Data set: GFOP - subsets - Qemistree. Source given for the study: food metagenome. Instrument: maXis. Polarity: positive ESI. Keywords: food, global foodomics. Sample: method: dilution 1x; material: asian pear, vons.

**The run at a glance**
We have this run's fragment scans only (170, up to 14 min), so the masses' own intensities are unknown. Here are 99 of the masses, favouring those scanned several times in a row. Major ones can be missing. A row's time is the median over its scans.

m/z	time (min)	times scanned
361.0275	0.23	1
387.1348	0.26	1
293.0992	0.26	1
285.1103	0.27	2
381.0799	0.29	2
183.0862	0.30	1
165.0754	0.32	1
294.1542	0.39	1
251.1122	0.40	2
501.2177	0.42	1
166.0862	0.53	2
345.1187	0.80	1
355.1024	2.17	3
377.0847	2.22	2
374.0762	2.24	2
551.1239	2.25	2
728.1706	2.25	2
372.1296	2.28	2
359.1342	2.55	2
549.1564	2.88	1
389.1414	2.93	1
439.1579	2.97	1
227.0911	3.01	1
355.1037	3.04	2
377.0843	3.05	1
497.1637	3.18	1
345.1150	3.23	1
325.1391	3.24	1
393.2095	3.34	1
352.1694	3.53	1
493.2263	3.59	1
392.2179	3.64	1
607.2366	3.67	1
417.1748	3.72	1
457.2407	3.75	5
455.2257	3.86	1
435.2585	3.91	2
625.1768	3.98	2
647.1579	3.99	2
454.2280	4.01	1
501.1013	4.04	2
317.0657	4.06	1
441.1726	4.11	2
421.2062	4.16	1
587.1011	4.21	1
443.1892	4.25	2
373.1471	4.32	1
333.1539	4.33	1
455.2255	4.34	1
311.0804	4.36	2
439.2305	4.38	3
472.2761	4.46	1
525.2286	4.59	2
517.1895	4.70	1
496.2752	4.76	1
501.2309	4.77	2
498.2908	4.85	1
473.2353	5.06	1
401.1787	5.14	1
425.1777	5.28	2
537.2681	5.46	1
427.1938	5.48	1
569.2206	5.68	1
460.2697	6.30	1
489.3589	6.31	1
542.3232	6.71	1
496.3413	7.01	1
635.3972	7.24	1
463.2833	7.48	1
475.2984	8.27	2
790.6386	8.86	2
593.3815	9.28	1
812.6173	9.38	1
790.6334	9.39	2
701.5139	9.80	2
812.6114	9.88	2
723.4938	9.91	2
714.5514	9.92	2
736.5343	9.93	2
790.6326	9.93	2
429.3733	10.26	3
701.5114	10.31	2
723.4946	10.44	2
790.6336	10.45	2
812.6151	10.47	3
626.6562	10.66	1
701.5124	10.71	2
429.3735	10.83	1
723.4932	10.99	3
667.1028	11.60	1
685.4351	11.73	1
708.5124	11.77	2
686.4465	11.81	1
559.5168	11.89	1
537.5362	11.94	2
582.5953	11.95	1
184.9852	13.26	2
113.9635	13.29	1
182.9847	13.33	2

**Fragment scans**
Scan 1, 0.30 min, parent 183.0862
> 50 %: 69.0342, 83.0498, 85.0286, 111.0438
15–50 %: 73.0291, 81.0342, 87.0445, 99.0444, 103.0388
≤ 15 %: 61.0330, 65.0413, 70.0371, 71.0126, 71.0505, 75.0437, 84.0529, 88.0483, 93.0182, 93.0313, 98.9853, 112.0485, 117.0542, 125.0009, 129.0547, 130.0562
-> Formula C6H14O6, ion [M+H]+. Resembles Mannitol (OCC(O)C(O)C(O)C(O)CO) but not peak for peak; possibly an isomer.
Fragment ions: 129.0547 C6H9O3+ (3 H2O lost); 117.0542 C5H9O3+; 111.0438 C6H7O2+; 103.0388 C4H7O3+; 99.0444 C5H7O2+; 87.0445 C4H7O2+; 85.0286 C4H5O2+; 83.0498 C5H7O+; 81.0342 C5H5O+; 75.0437 C3H7O2+; 73.0291 C3H5O2+; 69.0342 C4H5O+

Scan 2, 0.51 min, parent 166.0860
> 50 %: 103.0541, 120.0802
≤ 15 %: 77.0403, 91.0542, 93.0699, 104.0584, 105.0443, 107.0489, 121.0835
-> [M+H]+, C9H11NO2, NC(Cc1ccccc1)C(=O)O, Phenylalanine [level 2].
Fragment ions: 120.0802 C8H10N+ phenylalanine immonium; 103.0541 C8H7+ (CH5NO2 lost); 93.0699 C7H9+ from *Cc1ccccc1; 91.0542 C7H7+ benzyl/tropylium

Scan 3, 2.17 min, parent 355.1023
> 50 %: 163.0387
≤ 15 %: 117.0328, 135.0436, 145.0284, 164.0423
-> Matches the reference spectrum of Chlorogenic Acid. Formula C16H18O9, ion [M+H]+, structure C1C(OC(=O)C=Cc2ccc(O)c(O)c2)C(O)C(O)CC1(O)C(=O)O. Ambiguous: Cryptochlorogenic acid (O=C(C=Cc1ccc(O)c(O)c1)OC1C(O)CC(O)(C(=O)O)CC1O) fits too.
Fragment ions: 163.0387 C9H7O3+; 145.0284 C9H5O2+; 135.0436 C8H7O2+; 117.0328 C8H5O+

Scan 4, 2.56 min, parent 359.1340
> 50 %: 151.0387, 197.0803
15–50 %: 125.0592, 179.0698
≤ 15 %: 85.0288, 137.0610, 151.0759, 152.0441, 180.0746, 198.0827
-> Tentatively COc1cc(C(=O)CCOC2OC(CO)C(O)C(O)C2O)ccc1O or a related isomer (C16H22O9, [M+H]+).
Fragment ions: 197.0803 C10H13O4+; 179.0698 C10H11O3+; 151.0759 C9H11O2+; 151.0387 C8H7O3+; 125.0592 C7H9O2+; 85.0288 C4H5O2+
Candidates for C16H22O9 [M+H]+, with the chance of each: COc1cc(C(=O)CCOC2OC(CO)C(O)C(O)C2O)ccc1O, p=0.15; none of these, p=0.85

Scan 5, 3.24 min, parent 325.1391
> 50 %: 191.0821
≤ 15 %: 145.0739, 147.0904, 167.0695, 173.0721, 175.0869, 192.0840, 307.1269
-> Likely Quinoxalinedione + 2Methyl +, Cc1cc2[nH]c(=O)c(=O)n(CC(O)C(O)C(O)CO)c2cc1C (C15H20N2O6, [M+H]+). Class: Diazanaphthalenes.
Fragment ions: 307.1269 C15H19N2O5+ (H2O lost); 191.0821 C10H11N2O2+ from *n1c(=O)c(=O)[nH]c2cc(C)c(C)cc21; 175.0869 C10H11N2O+; 167.0695 C9H11O3+; 147.0904 C9H11N2+
Candidates for C15H20N2O6 [M+H]+, with the chance of each: Quinoxalinedione + 2Methyl +, Cc1cc2[nH]c(=O)c(=O)n(CC(O)C(O)C(O)CO)c2cc1C, p=0.79; Cc1cc2[nH]c(=O)c(=O)[nH]c2c(CC(O)C(O)C(O)CO)c1C, p=0.05; none of these, p=0.16

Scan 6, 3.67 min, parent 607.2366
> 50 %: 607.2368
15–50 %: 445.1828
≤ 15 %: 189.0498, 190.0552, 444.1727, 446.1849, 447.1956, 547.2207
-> Tentatively COc1cc(CC(CO)C(CO)Cc2cc(OC)c(OC3OC(CO)C(O)C(O)C3O)c(OC)c2)cc(OC)c1O or a related isomer (C28H40O13, [M+Na]+). Class: Lignan glycosides.
Fragment ions: 607.2368 C28H40NaO13+ precursor; 447.1956 C22H32NaO8+; 445.1828 C22H30NaO8+; 444.1727 C22H29NaO8+•
Candidates for C28H40O13 [M+Na]+, with the chance of each: COc1cc(CC(CO)C(CO)Cc2cc(OC)c(OC3OC(CO)C(O)C(O)C3O)c(OC)c2)cc(OC)c1O, p=0.41; COc1cc(CC(CO)C(COC2OC(CO)C(O)C(O)C2O)Cc2cc(OC)c(O)c(OC)c2)cc(OC)c1O, p=0.18; COCC(Cc1cc(OC)c(O)c(OC)c1)C(COC1OC(CO)C(O)C(O)C1O)Cc1cc(O)c(O)c(OC)c1, p=0.03; none of these, p=0.38

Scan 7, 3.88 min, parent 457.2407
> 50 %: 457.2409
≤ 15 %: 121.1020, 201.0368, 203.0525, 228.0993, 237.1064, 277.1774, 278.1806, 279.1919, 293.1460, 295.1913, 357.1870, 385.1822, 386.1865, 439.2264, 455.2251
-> C21H38NaO9+; most likely C21H38O9 as [M+Na]+. No structure assigned.
Fragment ions: 457.2409 C21H38NaO9+ precursor; 439.2264 C21H36NaO8+ (H2O lost); 357.1870 C16H30NaO7+; 295.1913 C17H27O4+; 279.1919 C15H28NaO3+; 277.1774 C15H26NaO3+; 203.0525 C6H12NaO6+; 201.0368 C6H10NaO6+; 121.1020 C9H13+

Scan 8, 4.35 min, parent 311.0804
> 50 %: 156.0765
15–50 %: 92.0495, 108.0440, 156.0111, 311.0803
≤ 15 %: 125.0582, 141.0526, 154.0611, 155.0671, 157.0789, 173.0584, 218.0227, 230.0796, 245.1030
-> Likely Sulfadimethoxine, COc1cc(NS(=O)(=O)c2ccc(N)cc2)nc(OC)n1 (C12H14N4O4S, [M+H]+). Class: Benzene and substituted derivatives.
Fragment ions: 311.0803 C12H15N4O4S+ precursor; 245.1030 C12H13N4O2+ (H2O2S lost); 218.0227 C6H8N3O4S+ from *S(=O)(=O)Nc1cc(OC)nc(OC)n1; 156.0765 C6H10N3O2+ from *Nc1cc(OC)nc(OC)n1; 156.0111 C6H6NO2S+ from *S(=O)(=O)c1ccc(N)cc1; 154.0611 C6H8N3O2+ from *Nc1cc(OC)nc(OC)n1; 108.0440 C6H6NO+; 92.0495 C6H6N+ from *c1ccc(N)cc1
Candidates for C12H14N4O4S [M+H]+, with the chance of each: Sulfadimethoxine, COc1cc(NS(=O)(=O)c2ccc(N)cc2)nc(OC)n1, p=0.79; sulphamoprine, COc1cc(OC)nc(NS(=O)(=O)c2ccc(N)cc2)n1, p=0.09; Sulfadoxine, COc1ncnc(NS(=O)(=O)c2ccc(N)cc2)c1OC, p=0.05; none of these, p=0.07

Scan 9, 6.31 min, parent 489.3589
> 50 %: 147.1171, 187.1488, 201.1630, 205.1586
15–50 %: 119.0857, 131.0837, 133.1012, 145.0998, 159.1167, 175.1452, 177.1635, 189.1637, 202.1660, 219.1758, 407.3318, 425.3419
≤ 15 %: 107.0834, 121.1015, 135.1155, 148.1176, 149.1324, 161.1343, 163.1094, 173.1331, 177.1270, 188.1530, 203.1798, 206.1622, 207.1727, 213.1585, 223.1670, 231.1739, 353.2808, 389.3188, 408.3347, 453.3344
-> [M+H]+, C30H48O5, C1C=C2C3C(C(=O)O)(CCC(C)C3(C)O)CCC2(C)C2(C)CCC3C(C)(C)C(O)C(O)CC3(C)C12, euscaphic acid [level 2].
Fragment ions: 425.3419 C29H45O2+ (CH2O2 + H2O lost); 408.3347 C29H44O+•; 407.3318 C29H43O+; 207.1727 C14H23O+; 205.1586 C14H21O+; 201.1630 C15H21+; 189.1637 C14H21+; 187.1488 C14H19+; 177.1635 C13H21+; 173.1331 C13H17+; 159.1167 C12H15+; 149.1324 C11H17+; 147.1171 C11H15+; 145.0998 C11H13+; 135.1155 C10H15+; 133.1012 C10H13+; 121.1015 C9H13+; 119.0857 C9H11+

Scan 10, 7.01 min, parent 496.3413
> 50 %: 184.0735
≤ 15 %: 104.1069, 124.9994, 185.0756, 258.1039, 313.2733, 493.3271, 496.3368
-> Fragments are those of a lysophosphatidylcholine. Mass fits LPC 16:0, C24H50NO7P, as [M+H]+.
Fragment ions: 496.3368 C24H51NO7P+ precursor; 313.2733 C19H37O3+; 184.0735 C5H15NO4P+; 124.9994 C2H6O4P+; 104.1069 C5H14NO+

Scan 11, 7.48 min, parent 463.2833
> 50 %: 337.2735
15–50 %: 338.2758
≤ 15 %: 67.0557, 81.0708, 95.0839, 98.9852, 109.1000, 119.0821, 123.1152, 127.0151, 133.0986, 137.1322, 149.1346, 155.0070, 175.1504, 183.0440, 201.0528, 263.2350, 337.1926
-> Tentatively CCCCCC=CCC=CCCCCCCCC(=O)OCC(O)COP(=O)(O)OCC or a related isomer (C23H43O7P, [M+H]+).
Fragment ions: 337.2735 C21H37O3+; 263.2350 C18H31O+; 183.0440 C12H7O2+; 127.0151 C2H8O4P+; 98.9852 H4O4P+; 81.0708 C6H9+
Candidates for C23H43O7P [M+H]+, with the chance of each: CCCCCC=CCC=CCCCCCCCC(=O)OCC(O)COP(=O)(O)OCC, p=0.41; CCCCCC=CCC=CCCCCCCCC(=O)OC(CO)COP(=O)(O)OCC (in silico), p=0.05; none of these, p=0.54

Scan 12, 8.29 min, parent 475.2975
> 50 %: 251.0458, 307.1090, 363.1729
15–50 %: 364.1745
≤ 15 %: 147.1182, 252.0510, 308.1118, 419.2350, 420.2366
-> C28H44O4P+; most likely C28H43O4P as [M+H]+. No structure assigned. Class: Organic phosphoric acids and derivatives.
Fragment ions: 419.2350 C24H36O4P+ (C4H8 lost); 363.1729 C20H28O4P+; 307.1090 C16H20O4P+; 251.0458 C12H12O4P+

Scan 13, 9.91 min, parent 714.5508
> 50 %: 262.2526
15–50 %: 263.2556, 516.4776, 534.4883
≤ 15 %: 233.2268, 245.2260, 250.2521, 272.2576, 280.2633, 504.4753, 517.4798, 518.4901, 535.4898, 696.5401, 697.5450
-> Tentatively the lipid HexCer 34:2;O3 (C40H75NO9, [M+H]+).
Fragment ions: 696.5401 C40H74NO8+ (H2O lost); 534.4883 C34H64NO3+; 518.4901 C34H64NO2+; 516.4776 C34H62NO2+; 504.4753 C33H62NO2+; 280.2633 C18H34NO+; 272.2576 C16H34NO2+; 262.2526 C18H32N+; 250.2521 C17H32N+; 233.2268 C17H29+

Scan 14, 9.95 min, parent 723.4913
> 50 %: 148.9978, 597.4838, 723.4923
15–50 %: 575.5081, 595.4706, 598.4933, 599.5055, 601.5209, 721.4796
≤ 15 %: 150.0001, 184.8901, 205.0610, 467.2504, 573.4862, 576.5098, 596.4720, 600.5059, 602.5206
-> Tentatively CCCCCC=CCC=CCCCCCCCC(=O)OCC(COP(=O)(O)OCC)OC(=O)CCCCCCCCCCCCCCC or a related isomer (C39H73O8P, [M+Na]+). Class: Glycerophospholipids.
Fragment ions: 723.4923 C39H73NaO8P+ precursor; 598.4933 C37H67NaO4+•; 467.2504 C23H41NaO6P+; 148.9978 C2H7NaO4P+

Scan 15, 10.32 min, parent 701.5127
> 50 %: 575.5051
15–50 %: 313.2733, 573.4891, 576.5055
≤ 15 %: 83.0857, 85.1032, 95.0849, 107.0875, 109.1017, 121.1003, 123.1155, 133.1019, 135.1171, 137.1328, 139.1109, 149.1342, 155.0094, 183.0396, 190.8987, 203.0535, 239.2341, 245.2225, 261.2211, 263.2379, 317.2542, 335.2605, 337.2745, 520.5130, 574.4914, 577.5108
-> Tentatively 1-palmitoyl-2-linoleoyl-glycero-3-phosphoethanol, CCCCCC=CCC=CCCCCCCCC(=O)OC(COC(=O)CCCCCCCCCCCCCCC)COP(=O)(O)OCC or a related isomer (C39H73O8P, [M+H]+). Class: Glycerophospholipids.
Fragment ions: 575.5051 C37H67O4+; 573.4891 C37H65O4+; 337.2745 C21H37O3+; 313.2733 C19H37O3+; 263.2379 C18H31O+; 261.2211 C18H29O+; 137.1328 C10H17+; 133.1019 C10H13+; 123.1155 C9H15+; 121.1003 C9H13+; 109.1017 C8H13+

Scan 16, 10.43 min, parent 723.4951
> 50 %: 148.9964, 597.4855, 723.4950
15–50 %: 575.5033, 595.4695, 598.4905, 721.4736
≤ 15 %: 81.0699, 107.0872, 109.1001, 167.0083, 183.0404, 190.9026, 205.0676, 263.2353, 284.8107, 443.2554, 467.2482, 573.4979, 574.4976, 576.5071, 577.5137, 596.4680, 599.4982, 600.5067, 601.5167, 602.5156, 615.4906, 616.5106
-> Tentatively CCCCCC=CCC=CCCCCCCCC(=O)OCC(COP(=O)(O)OCC)OC(=O)CCCCCCCCCCCCCCC or a related isomer (C39H73O8P, [M+Na]+). Class: Glycerophospholipids.
Fragment ions: 723.4950 C39H73NaO8P+ precursor; 601.5167 C37H70NaO4+; 599.4982 C37H68NaO4+; 573.4979 C34H70O4P+; 167.0083 C2H9NaO5P+; 148.9964 C2H7NaO4P+; 81.0699 C6H9+

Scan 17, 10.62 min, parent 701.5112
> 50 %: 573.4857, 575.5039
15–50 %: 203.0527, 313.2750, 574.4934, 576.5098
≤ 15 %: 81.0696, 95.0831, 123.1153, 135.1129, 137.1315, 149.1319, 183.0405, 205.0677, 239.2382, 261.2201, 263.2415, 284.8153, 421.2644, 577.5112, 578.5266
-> Tentatively 1-palmitoyl-2-linoleoyl-glycero-3-phosphoethanol, CCCCCC=CCC=CCCCCCCCC(=O)OC(COC(=O)CCCCCCCCCCCCCCC)COP(=O)(O)OCC or a related isomer (C39H73O8P, [M+H]+). Class: Glycerophospholipids.
Fragment ions: 575.5039 C37H67O4+; 574.4934 C37H66O4+•; 573.4857 C37H65O4+; 313.2750 C19H37O3+; 261.2201 C18H29O+; 239.2382 C16H31O+; 183.0405 C5H12O5P+; 137.1315 C10H17+; 123.1153 C9H15+; 81.0696 C6H9+

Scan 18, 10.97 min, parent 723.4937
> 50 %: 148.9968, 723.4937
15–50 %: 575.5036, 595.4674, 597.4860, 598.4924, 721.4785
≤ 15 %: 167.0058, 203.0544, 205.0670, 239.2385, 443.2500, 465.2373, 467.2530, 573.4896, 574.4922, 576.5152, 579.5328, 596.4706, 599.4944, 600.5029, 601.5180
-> Tentatively CCCCCC=CCC=CCCCCCCCC(=O)OCC(COP(=O)(O)OCC)OC(=O)CCCCCCCCCCCCCCC or a related isomer (C39H73O8P, [M+Na]+). Class: Glycerophospholipids.
Fragment ions: 723.4937 C39H73NaO8P+ precursor; 601.5180 C37H70NaO4+; 598.4924 C37H67NaO4+•; 573.4896 C37H65O4+; 467.2530 C23H41NaO6P+; 443.2500 C21H41NaO6P+; 148.9968 C2H7NaO4P+

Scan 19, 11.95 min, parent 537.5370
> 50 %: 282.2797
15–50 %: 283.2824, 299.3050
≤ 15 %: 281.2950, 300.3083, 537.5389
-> Tentatively N-[2-(hexadecanoylamino)ethyl]hexadecanamide, CCCCCCCCCCCCCCCC(=O)NCCNC(=O)CCCCCCCCCCCCCCC or a related isomer (C34H68N2O2, [M+H]+).
Fragment ions: 537.5389 C34H69N2O2+ precursor; 299.3050 C18H39N2O+; 282.2797 C18H36NO+; 281.2950 C18H37N2+

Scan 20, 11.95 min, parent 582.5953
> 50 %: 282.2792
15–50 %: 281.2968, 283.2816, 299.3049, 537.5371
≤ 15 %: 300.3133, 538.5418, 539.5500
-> Likely N-[2-(hexadecanoylamino)ethyl]octadecanamide, CCCCCCCCCCCCCCCCCC(=O)NCCNC(=O)CCCCCCCCCCCCCCC or a close isomer (C36H72N2O2, [M+NH4]+).
Fragment ions: 539.5500 C34H71N2O2+ (C2H5N lost); 537.5371 C34H69N2O2+ (C2H7N lost); 299.3049 C18H39N2O+; 282.2792 C18H36NO+

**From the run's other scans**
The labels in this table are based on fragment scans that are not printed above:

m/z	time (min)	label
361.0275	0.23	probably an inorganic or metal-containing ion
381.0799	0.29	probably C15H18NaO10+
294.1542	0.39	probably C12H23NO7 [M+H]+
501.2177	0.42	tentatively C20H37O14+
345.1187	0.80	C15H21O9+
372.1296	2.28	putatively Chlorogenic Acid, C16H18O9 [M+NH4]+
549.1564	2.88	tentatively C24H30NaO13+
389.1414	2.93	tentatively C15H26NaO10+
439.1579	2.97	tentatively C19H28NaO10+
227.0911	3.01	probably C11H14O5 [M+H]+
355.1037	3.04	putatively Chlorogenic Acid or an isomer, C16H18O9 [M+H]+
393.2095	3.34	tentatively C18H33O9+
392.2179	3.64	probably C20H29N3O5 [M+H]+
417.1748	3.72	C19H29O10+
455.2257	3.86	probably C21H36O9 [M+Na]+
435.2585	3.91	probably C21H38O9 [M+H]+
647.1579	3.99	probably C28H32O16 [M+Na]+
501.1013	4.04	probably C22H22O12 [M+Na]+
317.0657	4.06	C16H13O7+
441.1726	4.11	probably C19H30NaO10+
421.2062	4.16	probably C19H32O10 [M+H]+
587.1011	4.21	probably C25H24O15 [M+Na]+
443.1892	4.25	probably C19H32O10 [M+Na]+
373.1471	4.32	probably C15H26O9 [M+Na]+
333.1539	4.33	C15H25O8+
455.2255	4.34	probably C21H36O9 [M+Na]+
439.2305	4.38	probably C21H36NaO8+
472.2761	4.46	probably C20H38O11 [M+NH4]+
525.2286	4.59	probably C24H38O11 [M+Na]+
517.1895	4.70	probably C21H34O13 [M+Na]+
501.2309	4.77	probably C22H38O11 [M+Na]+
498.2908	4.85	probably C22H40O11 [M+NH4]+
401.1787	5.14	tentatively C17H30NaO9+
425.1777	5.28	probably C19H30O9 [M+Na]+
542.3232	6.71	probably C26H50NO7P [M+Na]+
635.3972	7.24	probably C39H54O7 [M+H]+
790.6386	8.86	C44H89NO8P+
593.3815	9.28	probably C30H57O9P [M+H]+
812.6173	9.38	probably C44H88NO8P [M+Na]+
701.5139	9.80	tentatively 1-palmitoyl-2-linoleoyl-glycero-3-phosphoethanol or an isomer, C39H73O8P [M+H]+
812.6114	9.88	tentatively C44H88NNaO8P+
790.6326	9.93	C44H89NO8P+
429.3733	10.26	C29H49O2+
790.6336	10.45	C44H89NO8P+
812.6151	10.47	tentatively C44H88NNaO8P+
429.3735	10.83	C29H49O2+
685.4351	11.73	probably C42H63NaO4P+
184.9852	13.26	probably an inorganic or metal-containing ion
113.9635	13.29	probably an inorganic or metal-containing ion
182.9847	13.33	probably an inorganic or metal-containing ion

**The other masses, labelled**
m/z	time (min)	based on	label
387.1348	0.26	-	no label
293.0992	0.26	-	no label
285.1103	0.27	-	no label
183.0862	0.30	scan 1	tentatively Mannitol or an isomer, C6H14O6 [M+H]+
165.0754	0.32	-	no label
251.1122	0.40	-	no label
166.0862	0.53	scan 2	putatively Phenylalanine, C9H11NO2 [M+H]+
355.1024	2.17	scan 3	putatively Chlorogenic Acid or an isomer, C16H18O9 [M+H]+
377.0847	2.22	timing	probably [M+Na]+ of the molecule that gives 355.1024 (putatively Chlorogenic Acid or an isomer)
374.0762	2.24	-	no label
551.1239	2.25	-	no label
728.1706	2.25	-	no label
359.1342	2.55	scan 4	tentatively COc1cc(C(=O)CCOC2OC(CO)C(O)C(O)C2O)ccc1O or an isomer, C16H22O9 [M+H]+
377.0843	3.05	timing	probably [M+Na]+ of the molecule that gives 355.1037 (putatively Chlorogenic Acid or an isomer)
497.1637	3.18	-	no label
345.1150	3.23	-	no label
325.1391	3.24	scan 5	likely Quinoxalinedione + 2Methyl +, C15H20N2O6 [M+H]+
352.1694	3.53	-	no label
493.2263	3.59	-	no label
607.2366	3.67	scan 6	tentatively COc1cc(CC(CO)C(CO)Cc2cc(OC)c(OC3OC(CO)C(O)C(O)C3O)c(OC)c2)cc(OC)c1O or an isomer, C28H40O13 [M+Na]+
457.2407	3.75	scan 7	probably C21H38O9 [M+Na]+
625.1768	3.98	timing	probably [M+H]+ of the molecule that gives 647.1579 (C28H32O16)
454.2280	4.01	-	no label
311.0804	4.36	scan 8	likely Sulfadimethoxine, C12H14N4O4S [M+H]+, often an added standard
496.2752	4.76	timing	probably [M+NH4]+ of the molecule that gives 501.2309 (C22H38O11)
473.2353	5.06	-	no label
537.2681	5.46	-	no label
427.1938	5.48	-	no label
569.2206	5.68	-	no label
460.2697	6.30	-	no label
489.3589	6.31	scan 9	putatively euscaphic acid, C30H48O5 [M+H]+
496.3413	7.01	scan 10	LPC 16:0, C24H50NO7P [M+H]+
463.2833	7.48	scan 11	tentatively CCCCCC=CCC=CCCCCCCCC(=O)OCC(O)COP(=O)(O)OCC or an isomer, C23H43O7P [M+H]+
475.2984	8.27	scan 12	probably C28H43O4P [M+H]+
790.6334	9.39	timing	probably [M+H]+ of the molecule that gives 812.6173 (C44H88NO8P)
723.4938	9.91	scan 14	tentatively CCCCCC=CCC=CCCCCCCCC(=O)OCC(COP(=O)(O)OCC)OC(=O)CCCCCCCCCCCCCCC or an isomer, C39H73O8P [M+Na]+
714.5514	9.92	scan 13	tentatively HexCer 34:2;O3, C40H75NO9 [M+H]+
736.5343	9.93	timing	probably [M+Na]+ of the molecule that gives 714.5514 (tentatively HexCer 34:2;O3)
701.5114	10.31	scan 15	tentatively 1-palmitoyl-2-linoleoyl-glycero-3-phosphoethanol or an isomer, C39H73O8P [M+H]+
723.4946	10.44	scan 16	tentatively CCCCCC=CCC=CCCCCCCCC(=O)OCC(COP(=O)(O)OCC)OC(=O)CCCCCCCCCCCCCCC or an isomer, C39H73O8P [M+Na]+
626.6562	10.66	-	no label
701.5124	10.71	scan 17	tentatively 1-palmitoyl-2-linoleoyl-glycero-3-phosphoethanol or an isomer, C39H73O8P [M+H]+
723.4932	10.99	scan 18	tentatively CCCCCC=CCC=CCCCCCCCC(=O)OCC(COP(=O)(O)OCC)OC(=O)CCCCCCCCCCCCCCC or an isomer, C39H73O8P [M+Na]+
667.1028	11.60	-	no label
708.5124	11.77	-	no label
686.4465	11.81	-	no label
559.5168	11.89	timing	probably [M+Na]+ of the molecule that gives 537.5362 (tentatively N-[2-(hexadecanoylamino)ethyl]hexadecanamide or an isomer), usually a lab contaminant
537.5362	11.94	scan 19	tentatively N-[2-(hexadecanoylamino)ethyl]hexadecanamide or an isomer, C34H68N2O2 [M+H]+, usually a lab contaminant
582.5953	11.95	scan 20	likely N-[2-(hexadecanoylamino)ethyl]octadecanamide or an isomer, C36H72N2O2 [M+NH4]+, usually a lab contaminant

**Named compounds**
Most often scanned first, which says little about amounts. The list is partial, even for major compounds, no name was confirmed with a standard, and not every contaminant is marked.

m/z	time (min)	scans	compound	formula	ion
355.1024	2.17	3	putatively Chlorogenic Acid or an isomer	C16H18O9	[M+H]+
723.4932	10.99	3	tentatively CCCCCC=CCC=CCCCCCCCC(=O)OCC(COP(=O)(O)OCC)OC(=O)CCCCCCCCCCCCCCC or an isomer	C39H73O8P	[M+Na]+
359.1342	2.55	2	tentatively COc1cc(C(=O)CCOC2OC(CO)C(O)C(O)C2O)ccc1O or an isomer	C16H22O9	[M+H]+
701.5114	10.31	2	tentatively 1-palmitoyl-2-linoleoyl-glycero-3-phosphoethanol or an isomer	C39H73O8P	[M+H]+
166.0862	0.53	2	putatively Phenylalanine	C9H11NO2	[M+H]+
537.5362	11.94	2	tentatively N-[2-(hexadecanoylamino)ethyl]hexadecanamide or an isomer, usually a lab contaminant	C34H68N2O2	[M+H]+
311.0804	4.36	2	likely Sulfadimethoxine, often an added standard	C12H14N4O4S	[M+H]+
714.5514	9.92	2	tentatively HexCer 34:2;O3	C40H75NO9	[M+H]+
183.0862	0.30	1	tentatively Mannitol or an isomer	C6H14O6	[M+H]+
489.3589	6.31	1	putatively euscaphic acid	C30H48O5	[M+H]+
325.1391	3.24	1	likely Quinoxalinedione + 2Methyl +	C15H20N2O6	[M+H]+
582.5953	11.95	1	likely N-[2-(hexadecanoylamino)ethyl]octadecanamide or an isomer, usually a lab contaminant	C36H72N2O2	[M+NH4]+
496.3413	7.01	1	LPC 16:0	C24H50NO7P	[M+H]+
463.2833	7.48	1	tentatively CCCCCC=CCC=CCCCCCCCC(=O)OCC(O)COP(=O)(O)OCC or an isomer	C23H43O7P	[M+H]+
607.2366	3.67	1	tentatively COc1cc(CC(CO)C(CO)Cc2cc(OC)c(OC3OC(CO)C(O)C(O)C3O)c(OC)c2)cc(OC)c1O or an isomer	C28H40O13	[M+Na]+